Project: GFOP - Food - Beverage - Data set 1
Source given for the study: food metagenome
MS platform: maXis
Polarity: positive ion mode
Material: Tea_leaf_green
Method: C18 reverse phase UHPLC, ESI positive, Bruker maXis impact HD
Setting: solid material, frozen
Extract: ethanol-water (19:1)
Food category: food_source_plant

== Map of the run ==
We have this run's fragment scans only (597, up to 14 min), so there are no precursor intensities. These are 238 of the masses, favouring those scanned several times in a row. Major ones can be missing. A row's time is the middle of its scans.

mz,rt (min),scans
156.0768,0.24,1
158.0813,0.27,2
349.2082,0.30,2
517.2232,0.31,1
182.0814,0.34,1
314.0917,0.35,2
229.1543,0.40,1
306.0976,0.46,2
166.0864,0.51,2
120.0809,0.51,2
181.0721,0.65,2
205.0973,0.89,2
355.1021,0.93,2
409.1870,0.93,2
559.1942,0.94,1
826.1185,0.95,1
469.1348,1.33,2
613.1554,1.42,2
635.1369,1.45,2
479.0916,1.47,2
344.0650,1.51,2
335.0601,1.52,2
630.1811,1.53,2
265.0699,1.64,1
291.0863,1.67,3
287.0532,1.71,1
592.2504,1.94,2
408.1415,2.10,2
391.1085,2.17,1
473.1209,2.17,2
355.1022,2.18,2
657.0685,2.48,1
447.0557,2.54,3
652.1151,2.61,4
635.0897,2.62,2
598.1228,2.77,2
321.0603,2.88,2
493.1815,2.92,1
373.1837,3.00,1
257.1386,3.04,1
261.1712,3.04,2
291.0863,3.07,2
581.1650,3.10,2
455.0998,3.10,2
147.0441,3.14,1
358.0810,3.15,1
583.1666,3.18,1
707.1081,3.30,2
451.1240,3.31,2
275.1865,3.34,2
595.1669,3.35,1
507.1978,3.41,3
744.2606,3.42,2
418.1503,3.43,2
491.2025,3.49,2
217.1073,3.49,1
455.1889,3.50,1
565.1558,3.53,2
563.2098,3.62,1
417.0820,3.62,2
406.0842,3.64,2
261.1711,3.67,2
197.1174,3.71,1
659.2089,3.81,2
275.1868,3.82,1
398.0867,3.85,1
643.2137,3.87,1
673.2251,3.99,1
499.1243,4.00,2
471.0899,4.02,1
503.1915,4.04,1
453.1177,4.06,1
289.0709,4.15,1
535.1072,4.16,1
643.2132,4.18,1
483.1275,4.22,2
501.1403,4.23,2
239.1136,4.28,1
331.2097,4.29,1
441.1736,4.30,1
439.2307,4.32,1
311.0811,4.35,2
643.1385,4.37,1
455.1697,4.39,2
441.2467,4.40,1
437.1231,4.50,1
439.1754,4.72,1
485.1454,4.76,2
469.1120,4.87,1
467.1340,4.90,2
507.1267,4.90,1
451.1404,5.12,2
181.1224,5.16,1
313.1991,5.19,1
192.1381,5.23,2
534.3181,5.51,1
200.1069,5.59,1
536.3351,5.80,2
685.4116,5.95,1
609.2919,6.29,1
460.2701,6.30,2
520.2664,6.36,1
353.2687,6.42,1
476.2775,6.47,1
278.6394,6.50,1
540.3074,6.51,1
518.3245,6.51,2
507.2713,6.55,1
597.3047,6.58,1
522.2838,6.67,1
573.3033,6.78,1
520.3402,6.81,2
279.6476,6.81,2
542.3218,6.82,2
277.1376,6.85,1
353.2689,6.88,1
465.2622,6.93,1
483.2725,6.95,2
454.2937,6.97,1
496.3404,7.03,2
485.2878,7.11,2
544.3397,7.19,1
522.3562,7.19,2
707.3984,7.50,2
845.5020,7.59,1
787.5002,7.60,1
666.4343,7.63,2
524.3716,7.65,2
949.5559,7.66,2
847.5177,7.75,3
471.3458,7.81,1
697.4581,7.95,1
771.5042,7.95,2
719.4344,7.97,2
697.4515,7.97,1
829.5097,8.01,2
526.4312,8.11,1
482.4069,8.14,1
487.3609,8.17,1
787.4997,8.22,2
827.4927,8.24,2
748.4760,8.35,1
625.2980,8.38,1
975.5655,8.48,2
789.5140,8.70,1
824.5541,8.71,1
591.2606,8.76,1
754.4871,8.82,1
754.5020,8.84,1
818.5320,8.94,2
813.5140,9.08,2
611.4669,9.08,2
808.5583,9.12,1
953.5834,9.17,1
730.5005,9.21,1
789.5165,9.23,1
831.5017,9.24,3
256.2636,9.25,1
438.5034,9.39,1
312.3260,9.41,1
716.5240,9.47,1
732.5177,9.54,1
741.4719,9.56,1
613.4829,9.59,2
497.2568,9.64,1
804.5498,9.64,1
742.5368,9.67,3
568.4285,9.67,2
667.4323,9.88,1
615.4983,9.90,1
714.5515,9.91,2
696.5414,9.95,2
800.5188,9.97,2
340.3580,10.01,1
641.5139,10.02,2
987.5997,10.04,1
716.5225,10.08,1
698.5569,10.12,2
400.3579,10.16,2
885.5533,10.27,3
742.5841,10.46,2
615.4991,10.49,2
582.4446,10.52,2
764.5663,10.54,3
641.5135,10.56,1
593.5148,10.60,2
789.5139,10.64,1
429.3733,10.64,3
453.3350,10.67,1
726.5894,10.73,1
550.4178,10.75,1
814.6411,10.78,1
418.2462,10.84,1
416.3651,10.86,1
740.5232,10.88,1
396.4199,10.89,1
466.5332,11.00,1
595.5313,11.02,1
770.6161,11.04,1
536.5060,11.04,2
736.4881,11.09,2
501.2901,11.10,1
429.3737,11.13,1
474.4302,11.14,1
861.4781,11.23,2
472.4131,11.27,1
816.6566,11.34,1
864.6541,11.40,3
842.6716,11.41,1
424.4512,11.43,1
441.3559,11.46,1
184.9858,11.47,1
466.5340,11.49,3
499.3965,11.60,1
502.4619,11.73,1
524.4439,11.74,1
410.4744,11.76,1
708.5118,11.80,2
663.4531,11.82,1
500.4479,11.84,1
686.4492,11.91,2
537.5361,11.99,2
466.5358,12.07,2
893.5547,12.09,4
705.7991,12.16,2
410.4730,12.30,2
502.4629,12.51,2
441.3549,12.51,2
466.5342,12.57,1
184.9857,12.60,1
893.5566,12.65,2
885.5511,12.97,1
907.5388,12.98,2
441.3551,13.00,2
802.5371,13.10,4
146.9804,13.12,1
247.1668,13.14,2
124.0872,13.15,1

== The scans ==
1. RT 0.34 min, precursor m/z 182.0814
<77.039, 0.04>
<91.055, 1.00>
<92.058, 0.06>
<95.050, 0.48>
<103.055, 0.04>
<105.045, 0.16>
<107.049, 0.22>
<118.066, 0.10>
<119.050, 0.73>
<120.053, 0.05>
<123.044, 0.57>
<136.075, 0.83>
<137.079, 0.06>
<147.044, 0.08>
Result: Tyrosine, C9H11NO3, [M+H]+, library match (level 2). SMILES NC(Cc1ccc(O)cc1)C(=O)O

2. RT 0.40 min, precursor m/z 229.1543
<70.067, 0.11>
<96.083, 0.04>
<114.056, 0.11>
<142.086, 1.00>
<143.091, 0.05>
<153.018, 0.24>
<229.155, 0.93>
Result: Peaks explained: 142.086 C7H12NO2+, 114.056 C5H8NO2+. [M]+ of C11H21N2O3; best candidate, uncertain: Tmap, CC(C(=O)N1CCCC1C(=O)[O-])[N+](C)(C)C.
Ranked candidates: Tmap, CC(C(=O)N1CCCC1C(=O)[O-])[N+](C)(C)C as [M]+ 66%; C[N+](C)(C)CCC(=O)N1CCCC1C(=O)O as [M]+ (in silico) 3%; not listed 31%

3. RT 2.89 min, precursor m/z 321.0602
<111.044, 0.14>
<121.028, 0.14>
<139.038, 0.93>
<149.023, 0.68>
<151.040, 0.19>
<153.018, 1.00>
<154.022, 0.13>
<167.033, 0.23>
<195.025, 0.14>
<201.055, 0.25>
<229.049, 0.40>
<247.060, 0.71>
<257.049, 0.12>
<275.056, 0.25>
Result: [M+H]+ of C15H12O8; best candidate, uncertain: Dihydromyricetin, O=C1c2c(O)cc(O)cc2OC(c2cc(O)c(O)c(O)c2)C1O. Likely class: Flavonoids.
Ranked candidates for C15H12O8 [M+H]+: Dihydromyricetin, O=C1c2c(O)cc(O)cc2OC(c2cc(O)c(O)c(O)c2)C1O 65%; O=C1C(O)c2c(O)cc(O)cc2OC1c1ccc(O)c(O)c1O 15%; O=C1c2c(O)cc(O)cc2OC(c2cc(O)c(O)cc2O)C1O 5%; O=C1c2c(O)cc(O)cc2OC(c2c(O)cc(O)cc2O)C1O 5%; not listed 10%

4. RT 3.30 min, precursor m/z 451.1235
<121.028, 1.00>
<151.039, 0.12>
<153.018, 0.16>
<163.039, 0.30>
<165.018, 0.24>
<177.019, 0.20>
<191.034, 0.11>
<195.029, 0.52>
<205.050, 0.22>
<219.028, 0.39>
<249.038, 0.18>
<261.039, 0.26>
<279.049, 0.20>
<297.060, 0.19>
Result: Assigned product ions: 195.029 C9H7O5+, 121.028 C7H5O2+. [M+H]+ of C21H22O11; best candidate, uncertain: 6C-glucosyl-2-hydroxynaringenin, O=C(CC(=O)c1c(O)cc(O)c(C2OC(CO)C(O)C(O)C2O)c1O)c1ccc(O)cc1.
Ranked candidates for C21H22O11 [M+H]+: 6C-glucosyl-2-hydroxynaringenin, O=C(CC(=O)c1c(O)cc(O)c(C2OC(CO)C(O)C(O)C2O)c1O)c1ccc(O)cc1 56%; O=C1CC(O)(c2ccc(O)cc2)Oc2c1c(O)cc(O)c2C1OC(CO)C(O)C(O)C1O 5%; not listed 39%

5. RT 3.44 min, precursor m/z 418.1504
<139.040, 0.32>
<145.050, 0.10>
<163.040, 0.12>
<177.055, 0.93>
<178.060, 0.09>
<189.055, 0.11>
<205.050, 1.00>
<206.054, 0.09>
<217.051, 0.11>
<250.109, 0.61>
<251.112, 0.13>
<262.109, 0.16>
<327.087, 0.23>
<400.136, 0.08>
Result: Formula C21H23NO8, ion [M+H]+. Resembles N-ethyl-2-pyrrolidinone substituted flavan-3-ols (three hydroxy groups on B-ring) (c1c(O)c2c(c(C3CCC(=O)N3CC)c1O)OC(c1cc(O)c(O)c(O)c1)C(O)C2) but not peak for peak; possibly an isomer.

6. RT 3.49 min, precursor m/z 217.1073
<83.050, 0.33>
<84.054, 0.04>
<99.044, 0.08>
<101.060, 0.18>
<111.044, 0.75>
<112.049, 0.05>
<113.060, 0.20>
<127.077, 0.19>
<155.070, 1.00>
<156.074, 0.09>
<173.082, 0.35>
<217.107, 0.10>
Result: [M+H]+ of C10H16O5; best candidate, uncertain: Lactone G (AA-DEG), O=C1CCCCC(=O)OCCOCCO1.
Ranked candidates for C10H16O5 [M+H]+: Lactone G (AA-DEG), O=C1CCCCC(=O)OCCOCCO1 60%; not listed 40%

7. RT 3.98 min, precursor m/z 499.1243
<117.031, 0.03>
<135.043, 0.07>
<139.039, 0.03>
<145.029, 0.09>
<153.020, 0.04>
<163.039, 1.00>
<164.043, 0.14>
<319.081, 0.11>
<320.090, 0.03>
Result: Characteristic ions: 163.039 caffeoyl acylium. [M+H-H2O]+, C25H24O12, O=C(C=Cc1ccc(O)c(O)c1)OC1CC(O)(C(=O)O)CC(OC(=O)C=Cc2ccc(O)c(O)c2)C1O, Isochlorogenic acid A [level 2] Could also be Cynarin (O=C(C=Cc1ccc(O)c(O)c1)OC1CC(OC(=O)C=Cc2ccc(O)c(O)c2)(C(=O)O)CC(O)C1O).

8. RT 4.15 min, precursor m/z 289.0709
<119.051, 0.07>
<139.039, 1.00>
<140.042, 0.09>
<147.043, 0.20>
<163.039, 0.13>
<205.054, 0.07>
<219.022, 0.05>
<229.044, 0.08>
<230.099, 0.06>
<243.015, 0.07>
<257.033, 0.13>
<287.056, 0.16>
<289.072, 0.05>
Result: Likely Eriodictyol, O=C1CC(c2ccc(O)c(O)c2)Oc2cc(O)cc(O)c21 or a close isomer (C15H12O6, [M+H]+). Likely class: Linear 1,3-diarylpropanoids. This scan alone may not settle the call.
Ranked candidates for C15H12O6 [M+H]+: Eriodictyol, O=C1CC(c2ccc(O)c(O)c2)Oc2cc(O)cc(O)c21 42%; 2',3,4,4',6'-pentahydroxychalcone, O=C(C=Cc1ccc(O)c(O)c1)c1c(O)cc(O)cc1O 20%; not listed 38%

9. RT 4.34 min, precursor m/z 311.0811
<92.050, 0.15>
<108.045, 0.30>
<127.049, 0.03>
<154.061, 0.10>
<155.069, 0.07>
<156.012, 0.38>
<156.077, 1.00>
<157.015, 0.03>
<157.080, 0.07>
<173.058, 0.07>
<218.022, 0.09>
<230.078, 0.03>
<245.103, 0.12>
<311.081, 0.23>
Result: Fragment formulas: 156.077 C6H10N3O2+, 156.012 C6H6NO2S+. Likely Sulfadimethoxine, COc1cc(NS(=O)(=O)c2ccc(N)cc2)nc(OC)n1 (C12H14N4O4S, [M+H]+).
Ranked candidates for C12H14N4O4S [M+H]+: Sulfadimethoxine, COc1cc(NS(=O)(=O)c2ccc(N)cc2)nc(OC)n1 79%; sulphamoprine, COc1cc(OC)nc(NS(=O)(=O)c2ccc(N)cc2)n1 9%; Sulfadoxine, COc1ncnc(NS(=O)(=O)c2ccc(N)cc2)c1OC 5%; not listed 7%

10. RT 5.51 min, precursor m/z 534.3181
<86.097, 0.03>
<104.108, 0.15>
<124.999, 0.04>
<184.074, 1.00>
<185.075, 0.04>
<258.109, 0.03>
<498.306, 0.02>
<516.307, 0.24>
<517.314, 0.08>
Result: Assigned product ions: 184.074 C5H15NO4P+, 124.999 C2H6O4P+, 104.108 C5H14NO+. Tentatively the lipid LPC 18:3;O (C26H48NO8P, [M+H]+).

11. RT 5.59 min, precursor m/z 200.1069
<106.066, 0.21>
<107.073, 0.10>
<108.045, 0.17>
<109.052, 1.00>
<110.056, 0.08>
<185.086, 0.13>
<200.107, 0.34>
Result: Tentatively 3-(4-methylanilino)phenol, Cc1ccc(Nc2cccc(O)c2)cc1 or a related isomer (C13H13NO, [M+H]+).

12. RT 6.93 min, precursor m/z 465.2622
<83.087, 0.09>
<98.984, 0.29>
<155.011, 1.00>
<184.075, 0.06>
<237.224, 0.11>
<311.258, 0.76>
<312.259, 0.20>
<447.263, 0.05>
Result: Tentatively the lipid LPG 16:1 (C22H43O9P, [M+H-H2O]+).

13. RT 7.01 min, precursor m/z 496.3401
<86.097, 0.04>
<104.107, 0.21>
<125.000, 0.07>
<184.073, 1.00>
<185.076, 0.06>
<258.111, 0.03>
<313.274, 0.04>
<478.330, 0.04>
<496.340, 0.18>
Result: Assigned ions: 184.073 C5H15NO4P+, 125.000 C2H6O4P+, 104.107 C5H14NO+. LPC 16:0, C24H50NO7P, [M+H]+; lysophosphatidylcholine by its class-specific fragments.

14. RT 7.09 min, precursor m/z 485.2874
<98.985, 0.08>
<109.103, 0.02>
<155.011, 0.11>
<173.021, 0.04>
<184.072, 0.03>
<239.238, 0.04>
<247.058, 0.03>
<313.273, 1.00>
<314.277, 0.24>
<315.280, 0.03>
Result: Lipid LPG 16:0 (C22H45O9P, [M+H]+), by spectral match. Branching and the place of the chain on the backbone are not determined.

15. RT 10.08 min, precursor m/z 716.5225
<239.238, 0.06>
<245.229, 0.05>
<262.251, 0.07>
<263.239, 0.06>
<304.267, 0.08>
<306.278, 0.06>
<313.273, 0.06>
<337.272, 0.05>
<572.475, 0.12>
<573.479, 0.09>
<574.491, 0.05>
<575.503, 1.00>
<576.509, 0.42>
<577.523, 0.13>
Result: Assigned product ions: 575.503 C37H67O4+, 239.238 C16H31O+. Fragments are those of a phosphatidylethanolamine. Mass fits PE 34:2, C39H74NO8P, as [M+H]+.

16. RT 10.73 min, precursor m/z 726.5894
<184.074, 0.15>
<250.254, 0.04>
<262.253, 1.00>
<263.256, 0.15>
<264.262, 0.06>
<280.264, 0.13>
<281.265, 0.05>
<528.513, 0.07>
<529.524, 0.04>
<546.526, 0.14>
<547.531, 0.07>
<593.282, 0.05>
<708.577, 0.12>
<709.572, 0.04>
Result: Fragment formulas: 546.526 C36H68NO2+, 280.264 C18H34NO+, 262.253 C18H32N+. Tentatively the lipid HexCer 36:2;O2 (C42H79NO8, [M+H]+).

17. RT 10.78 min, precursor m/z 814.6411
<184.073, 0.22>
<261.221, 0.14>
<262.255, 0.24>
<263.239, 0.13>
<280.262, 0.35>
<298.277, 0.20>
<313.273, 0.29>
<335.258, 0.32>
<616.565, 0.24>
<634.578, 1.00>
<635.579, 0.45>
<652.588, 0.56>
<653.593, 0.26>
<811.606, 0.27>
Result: Fragments: 652.588 C40H78NO5+, 634.578 C40H76NO4+, 335.258 C21H35O3+, 261.221 C18H29O+. Tentatively the lipid HexCer 40:2;O4 (C46H87NO10, [M+H]+).

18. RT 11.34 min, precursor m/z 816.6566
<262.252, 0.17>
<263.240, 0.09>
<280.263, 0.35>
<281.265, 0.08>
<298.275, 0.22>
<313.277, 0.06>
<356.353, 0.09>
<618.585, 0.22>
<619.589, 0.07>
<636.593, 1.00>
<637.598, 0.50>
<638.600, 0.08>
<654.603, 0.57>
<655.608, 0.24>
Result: Tentatively the lipid HexCer 40:1;O4 (C46H89NO10, [M+H]+).

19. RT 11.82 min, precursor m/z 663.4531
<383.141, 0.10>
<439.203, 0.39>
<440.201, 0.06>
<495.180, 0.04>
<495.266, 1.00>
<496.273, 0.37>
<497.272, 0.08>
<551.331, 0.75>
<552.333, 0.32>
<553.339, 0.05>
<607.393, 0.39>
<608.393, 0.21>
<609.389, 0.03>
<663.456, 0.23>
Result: Assigned product ions: 551.331 C34H48O4P+, 495.266 C30H40O4P+, 439.203 C26H32O4P+. Neutral formula C42H63O4P ([M+H]+); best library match Tris(2,4-di-tert-butylphenyl)phosphate, SMILES CC(C)(C)c1ccc(OP(=O)(Oc2ccc(C(C)(C)C)cc2C(C)(C)C)Oc2ccc(C(C)(C)C)cc2C(C)(C)C)c(C(C)(C)C)c1.

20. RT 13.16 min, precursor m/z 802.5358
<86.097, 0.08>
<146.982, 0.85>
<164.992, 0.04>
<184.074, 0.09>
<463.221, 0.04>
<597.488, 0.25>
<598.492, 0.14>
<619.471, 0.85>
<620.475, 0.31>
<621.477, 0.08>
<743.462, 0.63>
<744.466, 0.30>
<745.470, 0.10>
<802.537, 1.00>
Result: Fragment formulas: 743.462 C41H69NaO8P+, 598.492 C33H70NNaO4P+, 146.982 C2H5NaO4P+. Lipid PC 36:5 (C44H78NO8P, [M+Na]+); chains and positions are not fixed.

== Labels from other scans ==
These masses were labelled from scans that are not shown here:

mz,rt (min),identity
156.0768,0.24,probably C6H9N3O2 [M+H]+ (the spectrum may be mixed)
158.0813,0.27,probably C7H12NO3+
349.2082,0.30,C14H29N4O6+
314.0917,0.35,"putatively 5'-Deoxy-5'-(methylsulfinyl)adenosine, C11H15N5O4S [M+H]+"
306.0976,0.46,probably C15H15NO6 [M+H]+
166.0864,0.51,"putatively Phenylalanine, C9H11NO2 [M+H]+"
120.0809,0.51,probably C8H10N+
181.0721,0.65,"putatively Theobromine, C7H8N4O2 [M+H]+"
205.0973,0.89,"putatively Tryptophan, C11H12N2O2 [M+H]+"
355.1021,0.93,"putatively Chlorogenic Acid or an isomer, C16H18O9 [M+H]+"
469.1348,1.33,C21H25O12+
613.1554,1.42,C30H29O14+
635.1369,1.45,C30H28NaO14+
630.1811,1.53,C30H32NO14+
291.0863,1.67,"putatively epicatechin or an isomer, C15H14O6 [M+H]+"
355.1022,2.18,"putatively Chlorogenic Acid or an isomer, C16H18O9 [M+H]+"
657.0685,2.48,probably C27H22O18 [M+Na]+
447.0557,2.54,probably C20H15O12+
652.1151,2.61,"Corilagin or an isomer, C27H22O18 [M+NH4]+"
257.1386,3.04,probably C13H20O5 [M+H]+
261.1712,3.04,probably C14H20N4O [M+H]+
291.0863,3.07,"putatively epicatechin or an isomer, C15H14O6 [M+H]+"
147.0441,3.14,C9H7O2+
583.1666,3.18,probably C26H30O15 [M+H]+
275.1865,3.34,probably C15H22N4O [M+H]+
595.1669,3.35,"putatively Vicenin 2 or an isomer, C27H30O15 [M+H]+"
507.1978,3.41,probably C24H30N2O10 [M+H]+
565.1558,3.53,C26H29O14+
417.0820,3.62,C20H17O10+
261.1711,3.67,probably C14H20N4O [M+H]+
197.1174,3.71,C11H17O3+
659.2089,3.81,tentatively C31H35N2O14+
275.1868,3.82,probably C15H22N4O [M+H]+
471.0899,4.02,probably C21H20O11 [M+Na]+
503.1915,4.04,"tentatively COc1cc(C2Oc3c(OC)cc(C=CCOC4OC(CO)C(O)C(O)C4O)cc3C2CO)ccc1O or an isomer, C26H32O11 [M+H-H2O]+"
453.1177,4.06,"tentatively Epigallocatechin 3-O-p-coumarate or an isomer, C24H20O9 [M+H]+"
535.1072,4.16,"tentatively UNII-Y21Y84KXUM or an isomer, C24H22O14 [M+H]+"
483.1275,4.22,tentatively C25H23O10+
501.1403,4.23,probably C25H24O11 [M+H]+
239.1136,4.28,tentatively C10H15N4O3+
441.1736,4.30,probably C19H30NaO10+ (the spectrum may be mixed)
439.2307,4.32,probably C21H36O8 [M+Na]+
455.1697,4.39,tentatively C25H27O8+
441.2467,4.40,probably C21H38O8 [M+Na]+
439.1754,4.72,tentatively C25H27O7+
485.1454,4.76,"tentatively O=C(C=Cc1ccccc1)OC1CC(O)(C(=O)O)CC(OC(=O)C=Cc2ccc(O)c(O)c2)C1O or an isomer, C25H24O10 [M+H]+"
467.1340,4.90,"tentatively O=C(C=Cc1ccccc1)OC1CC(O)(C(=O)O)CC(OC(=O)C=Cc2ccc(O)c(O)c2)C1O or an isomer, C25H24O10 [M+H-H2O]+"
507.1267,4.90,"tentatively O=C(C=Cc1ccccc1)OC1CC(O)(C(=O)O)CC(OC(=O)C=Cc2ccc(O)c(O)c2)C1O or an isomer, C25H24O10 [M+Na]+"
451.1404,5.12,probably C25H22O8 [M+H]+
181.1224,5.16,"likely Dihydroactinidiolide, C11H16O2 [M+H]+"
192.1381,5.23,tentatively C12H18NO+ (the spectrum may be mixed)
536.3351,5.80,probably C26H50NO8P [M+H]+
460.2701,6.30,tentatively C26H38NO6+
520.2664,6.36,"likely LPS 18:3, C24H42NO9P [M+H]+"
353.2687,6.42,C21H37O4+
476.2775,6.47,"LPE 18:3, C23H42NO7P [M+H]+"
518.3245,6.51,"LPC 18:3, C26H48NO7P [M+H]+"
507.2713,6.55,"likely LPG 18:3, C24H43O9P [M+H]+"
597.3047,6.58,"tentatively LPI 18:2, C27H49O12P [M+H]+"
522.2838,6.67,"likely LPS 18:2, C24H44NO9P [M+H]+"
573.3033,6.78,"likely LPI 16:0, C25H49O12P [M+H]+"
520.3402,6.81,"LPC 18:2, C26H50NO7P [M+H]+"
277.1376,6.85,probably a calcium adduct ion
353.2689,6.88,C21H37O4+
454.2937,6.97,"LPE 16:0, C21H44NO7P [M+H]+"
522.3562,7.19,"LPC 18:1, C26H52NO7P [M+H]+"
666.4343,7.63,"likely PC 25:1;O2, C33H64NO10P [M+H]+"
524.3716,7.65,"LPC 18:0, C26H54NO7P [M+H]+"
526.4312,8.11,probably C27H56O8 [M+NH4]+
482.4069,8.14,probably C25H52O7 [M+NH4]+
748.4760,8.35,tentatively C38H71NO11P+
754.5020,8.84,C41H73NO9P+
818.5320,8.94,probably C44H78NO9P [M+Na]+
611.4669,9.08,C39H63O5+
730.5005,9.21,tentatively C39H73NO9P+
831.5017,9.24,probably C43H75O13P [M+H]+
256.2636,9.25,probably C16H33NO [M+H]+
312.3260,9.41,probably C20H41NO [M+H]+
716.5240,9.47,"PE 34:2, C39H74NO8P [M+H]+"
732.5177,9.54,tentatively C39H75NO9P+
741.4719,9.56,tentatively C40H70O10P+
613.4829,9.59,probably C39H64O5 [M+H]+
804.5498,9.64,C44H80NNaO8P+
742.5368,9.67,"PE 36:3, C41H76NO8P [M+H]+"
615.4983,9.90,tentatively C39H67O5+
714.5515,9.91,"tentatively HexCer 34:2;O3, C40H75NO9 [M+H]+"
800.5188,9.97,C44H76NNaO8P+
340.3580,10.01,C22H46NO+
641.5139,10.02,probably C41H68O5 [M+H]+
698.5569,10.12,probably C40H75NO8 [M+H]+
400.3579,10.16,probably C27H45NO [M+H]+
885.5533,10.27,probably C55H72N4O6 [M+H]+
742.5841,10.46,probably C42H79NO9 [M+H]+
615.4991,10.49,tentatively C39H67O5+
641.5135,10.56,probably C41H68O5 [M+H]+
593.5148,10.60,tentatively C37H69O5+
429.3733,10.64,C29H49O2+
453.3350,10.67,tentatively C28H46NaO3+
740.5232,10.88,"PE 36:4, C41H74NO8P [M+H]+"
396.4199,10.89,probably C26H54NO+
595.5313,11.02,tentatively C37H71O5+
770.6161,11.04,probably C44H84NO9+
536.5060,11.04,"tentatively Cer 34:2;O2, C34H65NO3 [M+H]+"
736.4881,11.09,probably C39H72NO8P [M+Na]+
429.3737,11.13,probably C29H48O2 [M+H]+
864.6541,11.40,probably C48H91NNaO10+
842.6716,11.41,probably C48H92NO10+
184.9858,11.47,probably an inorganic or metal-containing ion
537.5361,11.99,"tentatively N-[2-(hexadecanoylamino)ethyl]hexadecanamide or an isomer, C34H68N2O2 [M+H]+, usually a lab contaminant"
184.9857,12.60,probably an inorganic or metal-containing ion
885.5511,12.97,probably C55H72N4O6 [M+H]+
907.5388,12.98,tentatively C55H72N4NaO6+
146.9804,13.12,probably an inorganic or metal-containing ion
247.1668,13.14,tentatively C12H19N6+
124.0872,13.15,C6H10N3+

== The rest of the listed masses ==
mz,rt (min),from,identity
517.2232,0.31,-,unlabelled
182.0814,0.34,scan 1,"putatively Tyrosine, C9H11NO3 [M+H]+"
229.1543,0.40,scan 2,"tentatively Tmap, C11H21N2O3 [M]+"
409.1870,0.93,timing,probably [2M+H]+ of the molecule that gives 205.0973 (putatively Tryptophan)
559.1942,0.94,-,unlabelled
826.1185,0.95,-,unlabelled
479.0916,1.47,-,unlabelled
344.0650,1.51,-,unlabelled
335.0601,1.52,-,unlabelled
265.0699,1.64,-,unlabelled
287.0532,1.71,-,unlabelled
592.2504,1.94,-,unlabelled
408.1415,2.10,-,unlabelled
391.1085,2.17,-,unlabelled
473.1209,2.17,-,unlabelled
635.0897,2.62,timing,probably [M+H]+ of the molecule that gives 652.1151 (Corilagin or an isomer)
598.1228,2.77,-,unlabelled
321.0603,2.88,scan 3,"tentatively Dihydromyricetin, C15H12O8 [M+H]+"
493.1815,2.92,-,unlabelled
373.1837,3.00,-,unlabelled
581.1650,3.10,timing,probably [2M+H]+ of the molecule that gives 291.0863 (putatively epicatechin or an isomer)
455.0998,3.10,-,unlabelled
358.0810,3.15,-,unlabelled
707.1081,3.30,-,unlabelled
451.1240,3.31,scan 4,"tentatively 6C-glucosyl-2-hydroxynaringenin, C21H22O11 [M+H]+"
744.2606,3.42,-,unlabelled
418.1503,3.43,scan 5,"tentatively N-ethyl-2-pyrrolidinone substituted flavan-3-ols (three hydroxy groups on B-ring) or an isomer, C21H23NO8 [M+H]+"
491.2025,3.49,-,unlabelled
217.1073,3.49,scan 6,"tentatively Lactone G (AA-DEG), C10H16O5 [M+H]+, usually a lab contaminant"
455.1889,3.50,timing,"probably [2M+Na]+ of the molecule that gives 217.1073 (tentatively Lactone G (AA-DEG)), usually a lab contaminant"
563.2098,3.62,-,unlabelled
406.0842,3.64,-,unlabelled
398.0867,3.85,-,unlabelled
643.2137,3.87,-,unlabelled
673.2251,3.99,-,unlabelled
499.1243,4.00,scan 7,"putatively Isochlorogenic acid A or an isomer, C25H24O12 [M+H-H2O]+"
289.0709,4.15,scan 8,"likely Eriodictyol or an isomer, C15H12O6 [M+H]+"
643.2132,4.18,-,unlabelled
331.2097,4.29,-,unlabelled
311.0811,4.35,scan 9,"likely Sulfadimethoxine, C12H14N4O4S [M+H]+, often an added standard"
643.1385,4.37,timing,"probably [2M+Na]+ of the molecule that gives 311.0811 (likely Sulfadimethoxine), often an added standard"
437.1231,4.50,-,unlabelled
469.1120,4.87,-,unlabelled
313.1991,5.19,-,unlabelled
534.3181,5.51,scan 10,"tentatively LPC 18:3;O, C26H48NO8P [M+H]+"
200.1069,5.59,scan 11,"tentatively 3-(4-methylanilino)phenol or an isomer, C13H13NO [M+H]+"
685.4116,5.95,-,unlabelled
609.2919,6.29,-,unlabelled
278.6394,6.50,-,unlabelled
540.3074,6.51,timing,probably [M+Na]+ of the molecule that gives 518.3245 (LPC 18:3)
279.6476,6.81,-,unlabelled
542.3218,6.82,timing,probably [M+Na]+ of the molecule that gives 520.3402 (LPC 18:2)
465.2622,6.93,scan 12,"tentatively LPG 16:1, C22H43O9P [M+H-H2O]+"
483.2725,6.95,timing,probably [M+H]+ of the molecule that gives 465.2622 (tentatively LPG 16:1)
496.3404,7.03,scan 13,"LPC 16:0, C24H50NO7P [M+H]+"
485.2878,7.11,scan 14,"putatively LPG 16:0, C22H45O9P [M+H]+"
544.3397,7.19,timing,probably [M+Na]+ of the molecule that gives 522.3562 (LPC 18:1)
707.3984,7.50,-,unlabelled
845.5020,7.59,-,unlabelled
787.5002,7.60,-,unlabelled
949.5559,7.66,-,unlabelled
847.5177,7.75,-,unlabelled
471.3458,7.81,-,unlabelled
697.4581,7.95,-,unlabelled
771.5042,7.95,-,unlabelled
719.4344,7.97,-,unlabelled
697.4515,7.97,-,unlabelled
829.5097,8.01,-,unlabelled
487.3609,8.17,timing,probably [M+Na]+ of the molecule that gives 482.4069 (C25H52O7)
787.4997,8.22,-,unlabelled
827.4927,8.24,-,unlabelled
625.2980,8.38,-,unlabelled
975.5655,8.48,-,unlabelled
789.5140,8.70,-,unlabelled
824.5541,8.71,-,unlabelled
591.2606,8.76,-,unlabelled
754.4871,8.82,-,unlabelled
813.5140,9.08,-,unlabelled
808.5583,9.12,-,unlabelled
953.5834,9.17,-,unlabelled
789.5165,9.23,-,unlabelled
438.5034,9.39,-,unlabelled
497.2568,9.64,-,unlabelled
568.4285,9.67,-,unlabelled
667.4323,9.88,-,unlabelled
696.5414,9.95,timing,probably [M+H-H2O]+ of the molecule that gives 714.5515 (tentatively HexCer 34:2;O3)
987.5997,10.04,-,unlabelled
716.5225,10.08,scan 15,"PE 34:2, C39H74NO8P [M+H]+"
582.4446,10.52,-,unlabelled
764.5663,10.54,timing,probably [M+Na]+ of the molecule that gives 742.5841 (C42H79NO9)
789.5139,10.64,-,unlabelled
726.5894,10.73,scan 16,"tentatively HexCer 36:2;O2, C42H79NO8 [M+H]+"
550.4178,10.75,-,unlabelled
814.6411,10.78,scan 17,"tentatively HexCer 40:2;O4, C46H87NO10 [M+H]+"
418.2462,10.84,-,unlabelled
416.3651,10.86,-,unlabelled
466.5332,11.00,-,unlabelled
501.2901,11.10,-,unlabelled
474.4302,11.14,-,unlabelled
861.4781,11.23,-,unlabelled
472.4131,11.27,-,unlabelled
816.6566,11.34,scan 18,"tentatively HexCer 40:1;O4, C46H89NO10 [M+H]+"
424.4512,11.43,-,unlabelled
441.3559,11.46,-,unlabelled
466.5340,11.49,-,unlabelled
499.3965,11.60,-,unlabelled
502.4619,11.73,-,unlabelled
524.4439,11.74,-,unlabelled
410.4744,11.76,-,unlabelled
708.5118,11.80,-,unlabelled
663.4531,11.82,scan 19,"putatively Tris(2,4-di-tert-butylphenyl)phosphate, C42H63O4P [M+H]+, usually a lab contaminant"
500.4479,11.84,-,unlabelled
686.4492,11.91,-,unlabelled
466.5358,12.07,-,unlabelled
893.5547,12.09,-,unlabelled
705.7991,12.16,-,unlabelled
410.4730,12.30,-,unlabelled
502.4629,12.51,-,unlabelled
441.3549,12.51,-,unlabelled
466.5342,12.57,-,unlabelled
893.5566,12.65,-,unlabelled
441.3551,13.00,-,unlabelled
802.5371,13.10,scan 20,"PC 36:5, C44H78NO8P [M+Na]+"

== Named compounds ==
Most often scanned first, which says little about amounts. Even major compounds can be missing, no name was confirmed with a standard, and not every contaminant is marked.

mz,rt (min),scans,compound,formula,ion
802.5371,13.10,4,PC 36:5,C44H78NO8P,[M+Na]+
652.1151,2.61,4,Corilagin or an isomer,C27H22O18,[M+NH4]+
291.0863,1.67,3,putatively epicatechin or an isomer,C15H14O6,[M+H]+
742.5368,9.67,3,PE 36:3,C41H76NO8P,[M+H]+
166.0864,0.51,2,putatively Phenylalanine,C9H11NO2,[M+H]+
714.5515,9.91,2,tentatively HexCer 34:2;O3,C40H75NO9,[M+H]+
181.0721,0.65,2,putatively Theobromine,C7H8N4O2,[M+H]+
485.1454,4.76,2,tentatively O=C(C=Cc1ccccc1)OC1CC(O)(C(=O)O)CC(OC(=O)C=Cc2ccc(O)c(O)c2)C1O or an isomer,C25H24O10,[M+H]+
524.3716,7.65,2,LPC 18:0,C26H54NO7P,[M+H]+
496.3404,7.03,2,LPC 16:0,C24H50NO7P,[M+H]+
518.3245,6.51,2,LPC 18:3,C26H48NO7P,[M+H]+
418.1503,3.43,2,tentatively N-ethyl-2-pyrrolidinone substituted flavan-3-ols (three hydroxy groups on B-ring) or an isomer,C21H23NO8,[M+H]+
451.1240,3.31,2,tentatively 6C-glucosyl-2-hydroxynaringenin,C21H22O11,[M+H]+
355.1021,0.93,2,putatively Chlorogenic Acid or an isomer,C16H18O9,[M+H]+
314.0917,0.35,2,putatively 5'-Deoxy-5'-(methylsulfinyl)adenosine,C11H15N5O4S,[M+H]+
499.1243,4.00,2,putatively Isochlorogenic acid A or an isomer,C25H24O12,[M+H-H2O]+
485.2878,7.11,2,putatively LPG 16:0,C22H45O9P,[M+H]+
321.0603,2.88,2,tentatively Dihydromyricetin,C15H12O8,[M+H]+
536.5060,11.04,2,tentatively Cer 34:2;O2,C34H65NO3,[M+H]+
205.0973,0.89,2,putatively Tryptophan,C11H12N2O2,[M+H]+
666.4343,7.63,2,likely PC 25:1;O2,C33H64NO10P,[M+H]+
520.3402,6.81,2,LPC 18:2,C26H50NO7P,[M+H]+
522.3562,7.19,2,LPC 18:1,C26H52NO7P,[M+H]+
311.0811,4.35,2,"likely Sulfadimethoxine, often an added standard",C12H14N4O4S,[M+H]+
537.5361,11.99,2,"tentatively N-[2-(hexadecanoylamino)ethyl]hexadecanamide or an isomer, usually a lab contaminant",C34H68N2O2,[M+H]+
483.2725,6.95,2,tentatively LPG 16:1,C22H43O9P,probably [M+H]+
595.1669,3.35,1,putatively Vicenin 2 or an isomer,C27H30O15,[M+H]+
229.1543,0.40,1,tentatively Tmap,C11H21N2O3,[M]+
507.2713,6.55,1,likely LPG 18:3,C24H43O9P,[M+H]+
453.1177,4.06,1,tentatively Epigallocatechin 3-O-p-coumarate or an isomer,C24H20O9,[M+H]+
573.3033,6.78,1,likely LPI 16:0,C25H49O12P,[M+H]+
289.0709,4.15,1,likely Eriodictyol or an isomer,C15H12O6,[M+H]+
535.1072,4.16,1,tentatively UNII-Y21Y84KXUM or an isomer,C24H22O14,[M+H]+
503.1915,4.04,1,tentatively COc1cc(C2Oc3c(OC)cc(C=CCOC4OC(CO)C(O)C(O)C4O)cc3C2CO)ccc1O or an isomer,C26H32O11,[M+H-H2O]+
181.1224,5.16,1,likely Dihydroactinidiolide,C11H16O2,[M+H]+
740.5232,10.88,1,PE 36:4,C41H74NO8P,[M+H]+
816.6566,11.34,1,tentatively HexCer 40:1;O4,C46H89NO10,[M+H]+
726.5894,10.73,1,tentatively HexCer 36:2;O2,C42H79NO8,[M+H]+
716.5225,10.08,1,PE 34:2,C39H74NO8P,[M+H]+
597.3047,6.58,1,tentatively LPI 18:2,C27H49O12P,[M+H]+
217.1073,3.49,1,"tentatively Lactone G (AA-DEG), usually a lab contaminant",C10H16O5,[M+H]+
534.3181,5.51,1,tentatively LPC 18:3;O,C26H48NO8P,[M+H]+
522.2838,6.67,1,likely LPS 18:2,C24H44NO9P,[M+H]+
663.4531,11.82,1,"putatively Tris(2,4-di-tert-butylphenyl)phosphate, usually a lab contaminant",C42H63O4P,[M+H]+
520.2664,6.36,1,likely LPS 18:3,C24H42NO9P,[M+H]+
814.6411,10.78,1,tentatively HexCer 40:2;O4,C46H87NO10,[M+H]+
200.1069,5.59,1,tentatively 3-(4-methylanilino)phenol or an isomer,C13H13NO,[M+H]+
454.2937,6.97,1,LPE 16:0,C21H44NO7P,[M+H]+
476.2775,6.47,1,LPE 18:3,C23H42NO7P,[M+H]+
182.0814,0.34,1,putatively Tyrosine,C9H11NO3,[M+H]+